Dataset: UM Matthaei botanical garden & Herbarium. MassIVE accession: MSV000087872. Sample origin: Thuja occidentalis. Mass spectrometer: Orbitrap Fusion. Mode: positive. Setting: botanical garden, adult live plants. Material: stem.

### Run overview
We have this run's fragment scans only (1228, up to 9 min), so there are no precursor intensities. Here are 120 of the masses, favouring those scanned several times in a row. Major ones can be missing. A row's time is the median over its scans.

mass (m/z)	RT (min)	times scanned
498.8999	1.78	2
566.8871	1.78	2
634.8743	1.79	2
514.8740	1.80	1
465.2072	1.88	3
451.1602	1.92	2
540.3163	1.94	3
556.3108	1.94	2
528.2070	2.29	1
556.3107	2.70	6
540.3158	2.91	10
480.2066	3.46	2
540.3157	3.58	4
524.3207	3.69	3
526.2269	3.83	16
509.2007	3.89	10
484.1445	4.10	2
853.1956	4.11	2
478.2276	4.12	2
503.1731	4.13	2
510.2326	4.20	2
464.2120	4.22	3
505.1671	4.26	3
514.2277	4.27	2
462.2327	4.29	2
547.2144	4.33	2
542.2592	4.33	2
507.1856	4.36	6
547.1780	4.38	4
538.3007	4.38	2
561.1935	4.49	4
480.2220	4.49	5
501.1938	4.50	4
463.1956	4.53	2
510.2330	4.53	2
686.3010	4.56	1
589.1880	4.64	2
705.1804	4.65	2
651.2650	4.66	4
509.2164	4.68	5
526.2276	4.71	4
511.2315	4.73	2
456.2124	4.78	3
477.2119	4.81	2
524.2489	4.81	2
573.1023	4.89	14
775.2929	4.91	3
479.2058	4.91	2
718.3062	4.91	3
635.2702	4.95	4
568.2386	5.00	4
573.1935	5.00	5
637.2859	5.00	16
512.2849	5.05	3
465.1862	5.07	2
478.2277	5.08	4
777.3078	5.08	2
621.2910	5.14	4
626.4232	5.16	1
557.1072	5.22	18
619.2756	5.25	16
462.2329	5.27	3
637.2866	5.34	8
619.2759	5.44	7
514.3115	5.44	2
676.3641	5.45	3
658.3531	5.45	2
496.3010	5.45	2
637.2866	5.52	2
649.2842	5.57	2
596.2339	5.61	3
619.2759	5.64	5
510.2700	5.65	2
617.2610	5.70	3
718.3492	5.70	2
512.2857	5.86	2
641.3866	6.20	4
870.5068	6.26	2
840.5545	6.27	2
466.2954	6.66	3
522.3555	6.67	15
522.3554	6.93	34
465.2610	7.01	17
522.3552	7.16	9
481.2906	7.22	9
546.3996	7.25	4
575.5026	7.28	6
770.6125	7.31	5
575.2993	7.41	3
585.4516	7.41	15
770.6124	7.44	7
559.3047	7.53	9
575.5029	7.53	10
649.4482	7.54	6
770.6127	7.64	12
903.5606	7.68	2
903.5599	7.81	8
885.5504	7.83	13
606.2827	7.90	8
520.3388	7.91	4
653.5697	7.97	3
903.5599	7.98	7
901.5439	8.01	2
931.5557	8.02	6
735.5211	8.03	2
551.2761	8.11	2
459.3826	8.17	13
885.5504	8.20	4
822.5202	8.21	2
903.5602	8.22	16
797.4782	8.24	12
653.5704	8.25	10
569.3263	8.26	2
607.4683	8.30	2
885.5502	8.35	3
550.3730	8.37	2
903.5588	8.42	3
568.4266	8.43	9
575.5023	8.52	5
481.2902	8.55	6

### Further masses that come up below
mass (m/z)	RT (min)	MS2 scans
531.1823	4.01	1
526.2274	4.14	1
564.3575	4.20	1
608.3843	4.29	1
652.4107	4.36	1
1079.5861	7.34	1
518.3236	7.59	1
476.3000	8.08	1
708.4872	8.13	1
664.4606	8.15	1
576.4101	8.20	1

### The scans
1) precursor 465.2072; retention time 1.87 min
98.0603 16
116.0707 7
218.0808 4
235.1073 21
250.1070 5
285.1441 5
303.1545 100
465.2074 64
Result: Tentatively COC1=C(NC(CCC(N)=O)COC2OC(CO)C(O)C(O)C2O)CC(O)(CO)CC1=O or a related isomer (C19H32N2O11, [M+H]+). (p = 0.51).
Possible structures for C19H32N2O11 [M+H]+ (probability): COC1=C(NC(CCC(N)=O)COC2OC(CO)C(O)C(O)C2O)CC(O)(CO)CC1=O 0.38; COC1=C(NC(CCC(N)=O)COC2C(CO)OC(O)C(O)C2O)CC(O)(CO)CC1=O 0.18; COC1=C(NC(CO)CCC(N)=O)CC(CO)(OC2C(CO)OC(O)C(O)C2O)CC1=O 0.03; other 0.41
Annotated peaks: 465.2074 C19H33N2O11+ (precursor); 303.1545 C13H23N2O6+; 285.1441 C13H21N2O5+; 250.1070 C13H16NO4+; 235.1073 C12H15N2O3+; 116.0707 C5H10NO2+; 98.0603 C5H8NO+

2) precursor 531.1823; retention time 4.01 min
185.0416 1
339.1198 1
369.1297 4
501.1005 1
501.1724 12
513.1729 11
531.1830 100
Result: Tentatively Clemastanin A, COc1cc(C2Oc3c(OC4OC(CO)C(O)C(O)C4O)cc(CCCO)cc3C2CO)ccc1O or a related isomer (C25H32O11, [M+Na]+). (p = 0.52).
Possible structures for C25H32O11 [M+Na]+ (probability): Clemastanin A, COc1cc(C2Oc3c(OC4OC(CO)C(O)C(O)C4O)cc(CCCO)cc3C2CO)ccc1O 0.07; Massonianoside D, COc1cc(C2Oc3c(O)cc(CCCO)cc3C2CO)ccc1OC1OC(CO)C(O)C(O)C1O 0.05; other 0.88
Annotated peaks: 531.1830 C25H32NaO11+ (precursor); 513.1729 C25H30NaO10+ loss of H2O; 501.1724 C24H30NaO10+ loss of CH2O; 369.1297 C19H22NaO6+; 339.1198 C18H20NaO5+; 185.0416 C6H10NaO5+

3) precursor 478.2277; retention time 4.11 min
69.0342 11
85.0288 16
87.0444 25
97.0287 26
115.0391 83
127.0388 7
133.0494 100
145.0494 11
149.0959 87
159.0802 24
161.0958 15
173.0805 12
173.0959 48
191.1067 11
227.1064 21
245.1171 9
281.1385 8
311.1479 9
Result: Tentatively CC(CCc1ccc(O)cc1)OC1OC(COC2OCC(O)(CO)C2O)C(O)C(O)C1O or a related isomer (C21H32O11, [M+NH4]+). (p = 0.53).
Annotated peaks: 311.1479 C16H23O6+; 281.1385 C15H21O5+; 245.1171 C15H17O3+; 227.1064 C15H15O2+; 191.1067 C12H15O2+; 173.0959 C12H13O+; 173.0805 C8H13O4+; 161.0958 C11H13O+; 159.0802 C11H11O+; 149.0959 C10H13O+; 145.0494 C6H9O4+; 133.0494 C5H9O4+; 127.0388 C6H7O3+; 115.0391 C5H7O3+; 97.0287 C5H5O2+; 87.0444 C4H7O2+; 85.0288 C4H5O2+; 69.0342 C4H5O+

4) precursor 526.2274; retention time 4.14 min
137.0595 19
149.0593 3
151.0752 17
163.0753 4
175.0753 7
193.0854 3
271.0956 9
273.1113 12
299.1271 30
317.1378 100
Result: Tentatively 4,7'-Epoxy-3'-methoxy-4',5,9,9'-lignanetetrol 9'-glucoside, COc1cc(C2Oc3c(O)cc(CCCO)cc3C2COC2OC(CO)C(O)C(O)C2O)ccc1O or a related isomer (C25H32O11, [M+NH4]+). (p = 0.52). Likely class: 2-arylbenzofuran flavonoids.
Possible structures for C25H32O11 [M+NH4]+ (probability): 4,7'-Epoxy-3'-methoxy-4',5,9,9'-lignanetetrol 9'-glucoside, COc1cc(C2Oc3c(O)cc(CCCO)cc3C2COC2OC(CO)C(O)C(O)C2O)ccc1O 0.28; Massonianoside D, COc1cc(C2Oc3c(O)cc(CCCO)cc3C2CO)ccc1OC1OC(CO)C(O)C(O)C1O 0.04; other 0.68
Annotated peaks: 317.1378 C18H21O5+; 299.1271 C18H19O4+; 273.1113 C16H17O4+; 271.0956 C16H15O4+; 175.0753 C11H11O2+; 151.0752 C9H11O2+; 137.0595 C8H9O2+

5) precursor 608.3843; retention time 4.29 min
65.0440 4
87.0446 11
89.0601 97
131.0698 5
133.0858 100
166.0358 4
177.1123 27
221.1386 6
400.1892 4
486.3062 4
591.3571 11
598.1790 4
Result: Level 3: C26H54O14 | [M+NH4]+ | HO-PEG13-OH or isomer | C(COCCOCCOCCOCCOCCOCCOCCOCCO)OCCOCCOCCOCCO.
Annotated peaks: 221.1386 C10H21O5+; 177.1123 C8H17O4+; 133.0858 C6H13O3+; 89.0601 C4H9O2+; 87.0446 C4H7O2+

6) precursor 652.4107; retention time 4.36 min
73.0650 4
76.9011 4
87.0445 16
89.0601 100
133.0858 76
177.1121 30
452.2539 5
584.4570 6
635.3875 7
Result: Level 3: C28H58O15 | [M+NH4]+ | HO-PEG14-OH or isomer | OCCOCCOCCOCCOCCOCCOCCOCCOCCOCCOCCOCCOCCOCCO.
Annotated peaks: 635.3875 C28H59O15+ loss of NH3; 177.1121 C8H17O4+; 133.0858 C6H13O3+; 89.0601 C4H9O2+; 87.0445 C4H7O2+; 73.0650 C4H9O+

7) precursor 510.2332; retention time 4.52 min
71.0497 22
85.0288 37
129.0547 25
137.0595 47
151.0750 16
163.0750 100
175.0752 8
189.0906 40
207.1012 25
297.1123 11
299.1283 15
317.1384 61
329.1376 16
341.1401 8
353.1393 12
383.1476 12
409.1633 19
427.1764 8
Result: Tentatively Massonianoside B, COc1cc(C2Oc3c(O)cc(CCCO)cc3C2CO)ccc1OC1OC(C)C(O)C(O)C1O or a related isomer (C25H32O10, [M+NH4]+). (p = 0.52).
Annotated peaks: 427.1764 C24H27O7+; 409.1633 C24H25O6+; 383.1476 C22H23O6+; 329.1376 C19H21O5+; 317.1384 C18H21O5+; 299.1283 C18H19O4+; 207.1012 C12H15O3+; 189.0906 C12H13O2+; 175.0752 C11H11O2+; 163.0750 C10H11O2+; 151.0750 C9H11O2+; 137.0595 C8H9O2+; 129.0547 C6H9O3+; 85.0288 C4H5O2+; 71.0497 C4H7O+

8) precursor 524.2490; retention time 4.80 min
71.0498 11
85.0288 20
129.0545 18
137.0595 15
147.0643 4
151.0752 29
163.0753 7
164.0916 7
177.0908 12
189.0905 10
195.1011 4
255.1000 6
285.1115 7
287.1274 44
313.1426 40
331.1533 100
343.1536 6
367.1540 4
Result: C26H34O10, [M+NH4]+: Icariside E4 or an isomer (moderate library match). OC1C(O)C(C)OC(Oc2ccc(C3Oc4c(OC)cc(CCCO)cc4C3CO)cc2OC)C1O.
Annotated peaks: 343.1536 C20H23O5+; 331.1533 C19H23O5+; 313.1426 C19H21O4+; 287.1274 C17H19O4+; 195.1011 C11H15O3+; 177.0908 C11H13O2+; 164.0916 C6H14NO4+; 163.0753 C10H11O2+; 151.0752 C9H11O2+; 137.0595 C8H9O2+; 129.0545 C6H9O3+; 85.0288 C4H5O2+; 71.0498 C4H7O+

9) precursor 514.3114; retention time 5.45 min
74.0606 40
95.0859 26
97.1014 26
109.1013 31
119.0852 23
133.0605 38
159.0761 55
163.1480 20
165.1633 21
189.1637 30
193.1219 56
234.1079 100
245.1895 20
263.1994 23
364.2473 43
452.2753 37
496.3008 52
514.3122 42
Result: Tentatively Eucalactam B, CCC(C)C1OC(=O)CNC(=O)CNC(=O)C(C(C)O)NC(=O)C(C)C(O)CC(O)CCC=CC1C or a related isomer (C25H43N3O8, [M+H]+). (p = 0.60).
Annotated peaks: 514.3122 C25H44N3O8+ (precursor); 496.3008 C25H42N3O7+ loss of H2O; 452.2753 C23H38N3O6+ loss of C2H6O2; 364.2473 C21H34NO4+; 263.1994 C15H25N3O+•; 245.1895 C17H25O+; 234.1079 C8H16N3O5+; 193.1219 C12H17O2+; 189.1637 C14H21+; 165.1633 C12H21+; 163.1480 C12H19+; 159.0761 C6H11N2O3+; 133.0605 C4H9N2O3+; 119.0852 C9H11+; 109.1013 C8H13+; 97.1014 C7H13+; 95.0859 C7H11+; 74.0606 C3H8NO+

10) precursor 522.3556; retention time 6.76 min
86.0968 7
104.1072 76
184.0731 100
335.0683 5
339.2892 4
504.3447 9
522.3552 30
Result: LPC 18:1, C26H52NO7P, [M+H]+; lysophosphatidylcholine by its class-specific fragments.
Annotated peaks: 522.3552 C26H53NO7P+ (precursor); 504.3447 C26H51NO6P+ loss of H2O; 339.2892 C21H39O3+; 184.0731 C5H15NO4P+; 104.1072 C5H14NO+; 86.0968 C5H12N+

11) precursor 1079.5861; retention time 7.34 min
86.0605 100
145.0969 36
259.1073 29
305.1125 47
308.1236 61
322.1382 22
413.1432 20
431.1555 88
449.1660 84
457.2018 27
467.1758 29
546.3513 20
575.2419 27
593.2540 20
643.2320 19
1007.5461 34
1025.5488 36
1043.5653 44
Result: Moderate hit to Pneumocandin A0, CCC(C)CC(C)CCCCCCCCC(=O)NC1CC(O)C(O)NC(=O)C2C(O)C(C)CN2C(=O)C(C(O)CC(N)=O)NC(=O)C(C(O)C(O)c2ccc(O)cc2)NC(=O)C2CC(O)CN2C(=O)C(C(C)O)NC1=O; C51H82N8O17 as [M+H]+. The formula is firmer than the structure. Chain, branch and double-bond positions are not determined. (Carboxylic acids and derivatives).
Annotated peaks: 1043.5653 C51H79N8O15+ loss of 2 H2O; 308.1236 C14H18N3O5+; 305.1125 C15H17N2O5+; 259.1073 C14H15N2O3+; 145.0969 C6H13N2O2+; 86.0605 C4H8NO+

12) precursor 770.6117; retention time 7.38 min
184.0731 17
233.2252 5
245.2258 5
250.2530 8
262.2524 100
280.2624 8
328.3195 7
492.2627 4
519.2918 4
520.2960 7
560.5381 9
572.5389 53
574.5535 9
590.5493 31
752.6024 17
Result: [M+H]+ of HexCer 38:2;O3, C44H83NO9. (p = 0.95).
Annotated peaks: 752.6024 C44H82NO8+ loss of H2O; 590.5493 C38H72NO3+; 574.5535 C38H72NO2+; 572.5389 C38H70NO2+; 560.5381 C37H70NO2+; 280.2624 C18H34NO+; 262.2524 C18H32N+; 250.2530 C17H32N+; 245.2258 C18H29+

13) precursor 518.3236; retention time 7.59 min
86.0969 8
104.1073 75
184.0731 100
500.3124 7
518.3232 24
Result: LPC 18:3, C26H48NO7P, [M+H]+; lysophosphatidylcholine by its class-specific fragments.
Annotated peaks: 518.3232 C26H49NO7P+ (precursor); 500.3124 C26H47NO6P+ loss of H2O; 184.0731 C5H15NO4P+; 104.1073 C5H14NO+; 86.0969 C5H12N+

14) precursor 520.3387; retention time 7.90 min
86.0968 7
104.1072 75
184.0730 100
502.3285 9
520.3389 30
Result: lysophosphatidylcholine; LPC 18:2; C26H50NO7P; [M+H]+. Double-bond position and branching are not determined.
Annotated peaks: 520.3389 C26H51NO7P+ (precursor); 502.3285 C26H49NO6P+ loss of H2O; 184.0730 C5H15NO4P+; 104.1072 C5H14NO+; 86.0968 C5H12N+

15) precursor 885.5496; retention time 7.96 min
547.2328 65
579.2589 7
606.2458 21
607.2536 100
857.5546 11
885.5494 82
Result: Tentatively Pheophytin-b, C=Cc1c(C)c2cc3nc(c4c5[nH]c(cc6nc(cc1[nH]2)C(C=O)=C6CC)c(C)c5C(=O)C4C(=O)OC)C(CCC(=O)OCC=C(C)CCCC(C)CCCC(C)CCCC(C)C)C3C or a related isomer (C55H72N4O6, [M+H]+). (p = 0.67). Likely class: Tetrapyrroles and derivatives.
Annotated peaks: 885.5494 C55H73N4O6+ (precursor); 857.5546 C54H73N4O5+ loss of CO; 607.2536 C35H35N4O6+; 606.2458 C35H34N4O6+•; 579.2589 C34H35N4O5+; 547.2328 C33H31N4O4+

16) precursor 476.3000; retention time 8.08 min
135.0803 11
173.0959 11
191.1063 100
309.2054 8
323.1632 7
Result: Likely CCCCOCCOCC(O)COc1ccc(C(C)(C)c2ccc(OCC3CO3)cc2)cc1 (C27H38O6, [M+NH4]+). (p = 0.78).
Possible structures for C27H38O6 [M+NH4]+ (probability): CCCCOCCOCC(O)COc1ccc(C(C)(C)c2ccc(OCC3CO3)cc2)cc1 0.78; other 0.22
Annotated peaks: 309.2054 C18H29O4+ from *C(C)(C)c1ccc(OCC(O)COCCOCCCC)cc1; 191.1063 C12H15O2+ from *C(C)(C)c1ccc(OCC2CO2)cc1; 173.0959 C12H13O+; 135.0803 C9H11O+

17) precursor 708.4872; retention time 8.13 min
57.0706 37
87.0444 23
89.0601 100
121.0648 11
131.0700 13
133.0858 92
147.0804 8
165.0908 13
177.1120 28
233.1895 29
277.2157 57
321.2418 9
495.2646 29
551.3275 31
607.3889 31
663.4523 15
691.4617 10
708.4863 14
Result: [M+NH4]+ of C36H66O12; best candidate, uncertain: Octoxynol-11, CC(C)(C)CC(C)(C)c1ccc(OCCOCCOCCOCCOCCOCCOCCOCCOCCOCCOCCO)cc1. (p = 0.62). Likely class: Benzene and substituted derivatives.
Possible structures for C36H66O12 [M+NH4]+ (probability): Octoxynol-11, CC(C)(C)CC(C)(C)c1ccc(OCCOCCOCCOCCOCCOCCOCCOCCOCCOCCOCCO)cc1 0.62; CCCCCCCCc1ccc(OCCOCCOCCOCCOCCOCCOCCOCCOCCOCCOCCO)cc1 0.03; other 0.35
Annotated peaks: 708.4863 C36H70NO12+ (precursor); 691.4617 C36H67O12+ loss of NH3; 321.2418 C20H33O3+; 277.2157 C18H29O2+; 233.1895 C16H25O+; 177.1120 C8H17O4+; 165.0908 C10H13O2+; 147.0804 C10H11O+; 133.0858 C6H13O3+; 131.0700 C6H11O3+; 121.0648 C8H9O+; 89.0601 C4H9O2+; 87.0444 C4H7O2+; 57.0706 C4H9+

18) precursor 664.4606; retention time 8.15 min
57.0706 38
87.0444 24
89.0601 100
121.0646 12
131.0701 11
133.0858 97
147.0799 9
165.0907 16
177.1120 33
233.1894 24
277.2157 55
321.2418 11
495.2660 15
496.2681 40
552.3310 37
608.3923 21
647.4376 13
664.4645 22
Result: [M+NH4]+ of C34H62O11; best candidate, uncertain: Oxtoxynol-10, CC(C)(C)CC(C)(C)c1ccc(OCCOCCOCCOCCOCCOCCOCCOCCOCCOCCO)cc1. (p = 0.52).
Possible structures for C34H62O11 [M+NH4]+ (probability): Oxtoxynol-10, CC(C)(C)CC(C)(C)c1ccc(OCCOCCOCCOCCOCCOCCOCCOCCOCCOCCO)cc1 0.52; CCCCCCCCc1ccccc1OCCOCCOCCOCCOCCOCCOCCOCCOCCOCCO 0.03; CCCCCC(C)(C)c1ccc(OCCOCCOCCOCCOCCOCCOCCOCCOCCOCCO)cc1 0.03; other 0.42
Annotated peaks: 664.4645 C34H66NO11+ (precursor); 647.4376 C34H63O11+ loss of NH3; 321.2418 C20H33O3+; 277.2157 C18H29O2+; 233.1894 C16H25O+; 177.1120 C8H17O4+; 165.0907 C10H13O2+; 147.0799 C10H11O+; 133.0858 C6H13O3+; 131.0701 C6H11O3+; 121.0646 C8H9O+; 89.0601 C4H9O2+; 87.0444 C4H7O2+; 57.0706 C4H9+

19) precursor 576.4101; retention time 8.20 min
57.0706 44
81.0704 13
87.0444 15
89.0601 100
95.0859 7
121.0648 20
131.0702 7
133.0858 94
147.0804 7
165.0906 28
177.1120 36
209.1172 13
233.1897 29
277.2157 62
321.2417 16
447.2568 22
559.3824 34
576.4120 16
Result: [M+NH4]+ of C30H54O9; best candidate, uncertain: Anapoe-X-114, CC(C)(C)CC(C)(C)c1ccc(OCCOCCOCCOCCOCCOCCOCCOCCO)cc1. (p = 0.53).
Possible structures for C30H54O9 [M+NH4]+ (probability): Anapoe-X-114, CC(C)(C)CC(C)(C)c1ccc(OCCOCCOCCOCCOCCOCCOCCOCCO)cc1 0.53; CCCCCCCCc1ccc(OCCOCCOCCOCCOCCOCCOCCOCCO)cc1 0.11; other 0.36
Annotated peaks: 576.4120 C30H58NO9+ (precursor); 559.3824 C30H55O9+ loss of NH3; 277.2157 C18H29O2+; 233.1897 C16H25O+; 209.1172 C12H17O3+; 177.1120 C8H17O4+; 165.0906 C10H13O2+; 147.0804 C10H11O+; 133.0858 C6H13O3+; 131.0702 C6H11O3+; 121.0648 C8H9O+; 95.0859 C7H11+; 89.0601 C4H9O2+; 87.0444 C4H7O2+; 81.0704 C6H9+; 57.0706 C4H9+

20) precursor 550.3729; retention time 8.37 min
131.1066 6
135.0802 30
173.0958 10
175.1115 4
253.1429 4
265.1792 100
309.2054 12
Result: [M+NH4]+ of C31H48O7; best candidate, uncertain: CCCCOCCOCC(O)COc1ccc(C(C)(C)c2ccc(OCC(O)COCCCC)cc2)cc1. (p = 0.65). Likely class: Benzene and substituted derivatives.
Possible structures for C31H48O7 [M+NH4]+ (probability): CCCCOCCOCC(O)COc1ccc(C(C)(C)c2ccc(OCC(O)COCCCC)cc2)cc1 0.65; CC(C)COCCOCC(O)COc1ccc(C(C)(C)c2ccc(OCC(O)COCC(C)C)cc2)cc1 (in silico) 0.03; other 0.32
Annotated peaks: 309.2054 C18H29O4+; 265.1792 C16H25O3+; 253.1429 C14H21O4+; 173.0958 C12H13O+; 135.0802 C9H11O+; 131.1066 C7H15O2+

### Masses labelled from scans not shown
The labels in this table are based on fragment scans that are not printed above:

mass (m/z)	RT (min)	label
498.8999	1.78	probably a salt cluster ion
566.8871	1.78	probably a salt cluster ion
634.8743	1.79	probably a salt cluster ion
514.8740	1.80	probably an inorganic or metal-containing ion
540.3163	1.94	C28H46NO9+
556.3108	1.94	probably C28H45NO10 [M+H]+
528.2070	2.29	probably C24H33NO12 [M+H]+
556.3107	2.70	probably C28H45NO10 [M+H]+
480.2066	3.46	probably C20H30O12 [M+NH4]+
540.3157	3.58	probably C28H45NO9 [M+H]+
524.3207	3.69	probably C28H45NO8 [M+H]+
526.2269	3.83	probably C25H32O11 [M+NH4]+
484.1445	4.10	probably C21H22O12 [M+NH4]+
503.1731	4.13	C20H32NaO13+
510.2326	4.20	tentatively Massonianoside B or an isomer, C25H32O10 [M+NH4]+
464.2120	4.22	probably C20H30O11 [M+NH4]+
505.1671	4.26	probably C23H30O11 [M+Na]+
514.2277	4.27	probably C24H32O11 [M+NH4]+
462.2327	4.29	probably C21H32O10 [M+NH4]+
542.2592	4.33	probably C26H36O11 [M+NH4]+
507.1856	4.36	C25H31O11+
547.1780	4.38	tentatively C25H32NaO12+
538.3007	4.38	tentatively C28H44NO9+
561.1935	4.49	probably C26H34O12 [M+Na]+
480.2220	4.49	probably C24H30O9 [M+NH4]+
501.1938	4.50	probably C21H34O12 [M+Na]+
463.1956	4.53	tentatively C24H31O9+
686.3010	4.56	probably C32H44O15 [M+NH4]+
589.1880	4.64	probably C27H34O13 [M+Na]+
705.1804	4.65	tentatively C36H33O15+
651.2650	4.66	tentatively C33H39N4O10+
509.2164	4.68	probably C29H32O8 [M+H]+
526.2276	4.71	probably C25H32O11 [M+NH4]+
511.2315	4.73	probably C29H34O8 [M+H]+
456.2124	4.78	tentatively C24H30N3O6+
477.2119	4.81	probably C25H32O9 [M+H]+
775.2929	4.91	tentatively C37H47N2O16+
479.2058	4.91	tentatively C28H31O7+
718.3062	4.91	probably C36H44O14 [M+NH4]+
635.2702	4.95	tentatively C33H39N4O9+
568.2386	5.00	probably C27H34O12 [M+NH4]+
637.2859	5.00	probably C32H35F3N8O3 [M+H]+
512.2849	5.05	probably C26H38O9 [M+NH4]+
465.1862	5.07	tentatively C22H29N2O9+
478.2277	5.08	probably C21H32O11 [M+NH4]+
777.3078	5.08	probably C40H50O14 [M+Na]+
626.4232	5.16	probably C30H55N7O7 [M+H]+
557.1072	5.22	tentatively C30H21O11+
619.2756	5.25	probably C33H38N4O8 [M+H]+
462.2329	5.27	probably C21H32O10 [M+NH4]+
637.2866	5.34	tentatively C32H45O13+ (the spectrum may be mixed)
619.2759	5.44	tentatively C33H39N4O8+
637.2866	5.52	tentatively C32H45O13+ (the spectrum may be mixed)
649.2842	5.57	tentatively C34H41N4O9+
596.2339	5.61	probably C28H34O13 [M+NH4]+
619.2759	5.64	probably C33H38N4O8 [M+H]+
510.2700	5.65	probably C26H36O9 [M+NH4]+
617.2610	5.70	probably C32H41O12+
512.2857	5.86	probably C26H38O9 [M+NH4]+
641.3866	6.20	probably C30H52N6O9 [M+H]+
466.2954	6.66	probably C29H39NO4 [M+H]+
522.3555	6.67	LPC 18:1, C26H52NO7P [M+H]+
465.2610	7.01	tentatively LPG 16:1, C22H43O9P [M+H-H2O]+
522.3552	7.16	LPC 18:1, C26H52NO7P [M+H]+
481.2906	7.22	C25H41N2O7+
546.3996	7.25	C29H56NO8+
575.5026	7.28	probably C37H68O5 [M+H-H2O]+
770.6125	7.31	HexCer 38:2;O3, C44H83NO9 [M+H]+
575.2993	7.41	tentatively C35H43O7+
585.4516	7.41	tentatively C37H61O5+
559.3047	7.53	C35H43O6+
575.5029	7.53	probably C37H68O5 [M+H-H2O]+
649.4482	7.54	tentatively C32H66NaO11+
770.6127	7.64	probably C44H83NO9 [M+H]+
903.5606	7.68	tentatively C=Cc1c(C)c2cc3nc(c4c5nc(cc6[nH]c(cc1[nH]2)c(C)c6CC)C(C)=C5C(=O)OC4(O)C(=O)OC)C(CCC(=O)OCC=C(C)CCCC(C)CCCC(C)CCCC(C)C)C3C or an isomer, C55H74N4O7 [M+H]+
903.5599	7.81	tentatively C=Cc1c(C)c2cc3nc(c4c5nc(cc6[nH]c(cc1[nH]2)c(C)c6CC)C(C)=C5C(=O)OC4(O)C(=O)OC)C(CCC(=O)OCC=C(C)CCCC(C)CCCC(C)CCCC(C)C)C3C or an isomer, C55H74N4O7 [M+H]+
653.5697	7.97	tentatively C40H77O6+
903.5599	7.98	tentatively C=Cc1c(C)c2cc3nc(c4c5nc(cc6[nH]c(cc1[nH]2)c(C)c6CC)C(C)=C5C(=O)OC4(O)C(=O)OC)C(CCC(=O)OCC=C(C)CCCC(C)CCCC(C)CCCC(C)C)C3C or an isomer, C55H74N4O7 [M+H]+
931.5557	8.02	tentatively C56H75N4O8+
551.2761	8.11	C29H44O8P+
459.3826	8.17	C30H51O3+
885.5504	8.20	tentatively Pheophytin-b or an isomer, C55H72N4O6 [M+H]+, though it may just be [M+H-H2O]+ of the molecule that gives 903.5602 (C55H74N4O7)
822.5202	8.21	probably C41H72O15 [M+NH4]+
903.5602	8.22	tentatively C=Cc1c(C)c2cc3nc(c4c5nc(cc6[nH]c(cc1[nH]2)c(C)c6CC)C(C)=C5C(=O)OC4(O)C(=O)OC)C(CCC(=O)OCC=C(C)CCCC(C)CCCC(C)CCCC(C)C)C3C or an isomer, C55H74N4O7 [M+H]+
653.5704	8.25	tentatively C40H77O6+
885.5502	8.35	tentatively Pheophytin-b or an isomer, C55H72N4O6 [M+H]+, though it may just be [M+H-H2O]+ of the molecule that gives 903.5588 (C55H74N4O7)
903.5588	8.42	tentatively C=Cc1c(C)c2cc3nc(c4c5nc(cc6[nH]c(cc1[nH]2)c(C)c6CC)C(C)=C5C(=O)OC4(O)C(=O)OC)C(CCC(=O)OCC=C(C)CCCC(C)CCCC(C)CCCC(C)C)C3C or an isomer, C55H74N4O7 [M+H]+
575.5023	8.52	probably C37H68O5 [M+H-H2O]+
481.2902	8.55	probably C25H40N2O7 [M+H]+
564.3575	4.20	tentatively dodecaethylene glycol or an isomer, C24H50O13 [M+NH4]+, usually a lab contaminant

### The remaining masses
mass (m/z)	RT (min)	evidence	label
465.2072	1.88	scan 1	tentatively COC1=C(NC(CCC(N)=O)COC2OC(CO)C(O)C(O)C2O)CC(O)(CO)CC1=O or an isomer, C19H32N2O11 [M+H]+
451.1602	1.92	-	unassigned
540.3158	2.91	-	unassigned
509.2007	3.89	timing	probably [M+H]+ of the molecule that gives 526.2269 (C25H32O11)
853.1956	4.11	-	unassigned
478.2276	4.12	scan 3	tentatively CC(CCc1ccc(O)cc1)OC1OC(COC2OCC(O)(CO)C2O)C(O)C(O)C1O or an isomer, C21H32O11 [M+NH4]+
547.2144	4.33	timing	probably [M+Na]+ of the molecule that gives 542.2592 (C26H36O11)
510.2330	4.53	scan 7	tentatively Massonianoside B or an isomer, C25H32O10 [M+NH4]+
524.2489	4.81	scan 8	tentatively Icariside E4 or an isomer, C26H34O10 [M+NH4]+
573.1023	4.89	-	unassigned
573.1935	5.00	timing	probably [M+Na]+ of the molecule that gives 568.2386 (C27H34O12)
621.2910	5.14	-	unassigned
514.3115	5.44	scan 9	tentatively Eucalactam B or an isomer, C25H43N3O8 [M+H]+
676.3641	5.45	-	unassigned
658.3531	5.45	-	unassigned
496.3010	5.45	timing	probably [M+H-H2O]+ of the molecule that gives 514.3115 (tentatively Eucalactam B or an isomer)
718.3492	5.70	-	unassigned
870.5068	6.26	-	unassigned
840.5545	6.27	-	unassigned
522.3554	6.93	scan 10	LPC 18:1, C26H52NO7P [M+H]+
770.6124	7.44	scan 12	HexCer 38:2;O3, C44H83NO9 [M+H]+
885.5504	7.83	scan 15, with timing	tentatively Pheophytin-b or an isomer, C55H72N4O6 [M+H]+, though it may just be [M+H-H2O]+ of the molecule that gives 903.5599 (C55H74N4O7)
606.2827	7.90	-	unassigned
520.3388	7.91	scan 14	LPC 18:2, C26H50NO7P [M+H]+
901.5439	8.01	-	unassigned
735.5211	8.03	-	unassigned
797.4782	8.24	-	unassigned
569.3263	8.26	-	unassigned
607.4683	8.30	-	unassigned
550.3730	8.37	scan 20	tentatively CCCCOCCOCC(O)COc1ccc(C(C)(C)c2ccc(OCC(O)COCCCC)cc2)cc1, C31H48O7 [M+NH4]+, usually a lab contaminant
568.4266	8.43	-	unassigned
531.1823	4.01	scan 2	tentatively Clemastanin A or an isomer, C25H32O11 [M+Na]+
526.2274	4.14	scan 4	tentatively 4,7'-Epoxy-3'-methoxy-4',5,9,9'-lignanetetrol 9'-glucoside or an isomer, C25H32O11 [M+NH4]+
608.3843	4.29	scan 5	tentatively HO-PEG13-OH or an isomer, C26H54O14 [M+NH4]+, usually a lab contaminant
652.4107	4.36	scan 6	tentatively HO-PEG14-OH or an isomer, C28H58O15 [M+NH4]+, usually a lab contaminant
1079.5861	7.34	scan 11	tentatively Pneumocandin A0 or an isomer, C51H82N8O17 [M+H]+
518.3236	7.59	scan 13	LPC 18:3, C26H48NO7P [M+H]+
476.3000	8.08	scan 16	likely CCCCOCCOCC(O)COc1ccc(C(C)(C)c2ccc(OCC3CO3)cc2)cc1, C27H38O6 [M+NH4]+, usually a lab contaminant
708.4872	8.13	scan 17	tentatively Octoxynol-11, C36H66O12 [M+NH4]+, usually a lab contaminant
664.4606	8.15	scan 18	tentatively Oxtoxynol-10, C34H62O11 [M+NH4]+, usually a lab contaminant
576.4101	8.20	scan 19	tentatively Anapoe-X-114, C30H54O9 [M+NH4]+, usually a lab contaminant

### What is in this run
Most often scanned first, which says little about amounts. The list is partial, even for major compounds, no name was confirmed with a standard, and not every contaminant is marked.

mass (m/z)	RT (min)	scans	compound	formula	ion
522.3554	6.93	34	LPC 18:1	C26H52NO7P	[M+H]+
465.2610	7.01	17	tentatively LPG 16:1	C22H43O9P	[M+H-H2O]+
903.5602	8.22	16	tentatively C=Cc1c(C)c2cc3nc(c4c5nc(cc6[nH]c(cc1[nH]2)c(C)c6CC)C(C)=C5C(=O)OC4(O)C(=O)OC)C(CCC(=O)OCC=C(C)CCCC(C)CCCC(C)CCCC(C)C)C3C or an isomer	C55H74N4O7	[M+H]+
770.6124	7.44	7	HexCer 38:2;O3	C44H83NO9	[M+H]+
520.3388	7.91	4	LPC 18:2	C26H50NO7P	[M+H]+
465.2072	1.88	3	tentatively COC1=C(NC(CCC(N)=O)COC2OC(CO)C(O)C(O)C2O)CC(O)(CO)CC1=O or an isomer	C19H32N2O11	[M+H]+
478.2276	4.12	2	tentatively CC(CCc1ccc(O)cc1)OC1OC(COC2OCC(O)(CO)C2O)C(O)C(O)C1O or an isomer	C21H32O11	[M+NH4]+
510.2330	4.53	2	tentatively Massonianoside B or an isomer	C25H32O10	[M+NH4]+
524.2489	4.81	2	tentatively Icariside E4 or an isomer	C26H34O10	[M+NH4]+
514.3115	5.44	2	tentatively Eucalactam B or an isomer	C25H43N3O8	[M+H]+
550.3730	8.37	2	tentatively CCCCOCCOCC(O)COc1ccc(C(C)(C)c2ccc(OCC(O)COCCCC)cc2)cc1, usually a lab contaminant	C31H48O7	[M+NH4]+
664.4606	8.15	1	tentatively Oxtoxynol-10, usually a lab contaminant	C34H62O11	[M+NH4]+
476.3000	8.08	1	likely CCCCOCCOCC(O)COc1ccc(C(C)(C)c2ccc(OCC3CO3)cc2)cc1, usually a lab contaminant	C27H38O6	[M+NH4]+
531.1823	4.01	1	tentatively Clemastanin A or an isomer	C25H32O11	[M+Na]+
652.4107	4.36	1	tentatively HO-PEG14-OH or an isomer, usually a lab contaminant	C28H58O15	[M+NH4]+
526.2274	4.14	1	tentatively 4,7'-Epoxy-3'-methoxy-4',5,9,9'-lignanetetrol 9'-glucoside or an isomer	C25H32O11	[M+NH4]+
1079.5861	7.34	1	tentatively Pneumocandin A0 or an isomer	C51H82N8O17	[M+H]+
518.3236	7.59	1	LPC 18:3	C26H48NO7P	[M+H]+
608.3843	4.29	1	tentatively HO-PEG13-OH or an isomer, usually a lab contaminant	C26H54O14	[M+NH4]+
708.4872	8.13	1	tentatively Octoxynol-11, usually a lab contaminant	C36H66O12	[M+NH4]+
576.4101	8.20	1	tentatively Anapoe-X-114, usually a lab contaminant	C30H54O9	[M+NH4]+
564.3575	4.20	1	tentatively dodecaethylene glycol or an isomer, usually a lab contaminant	C24H50O13	[M+NH4]+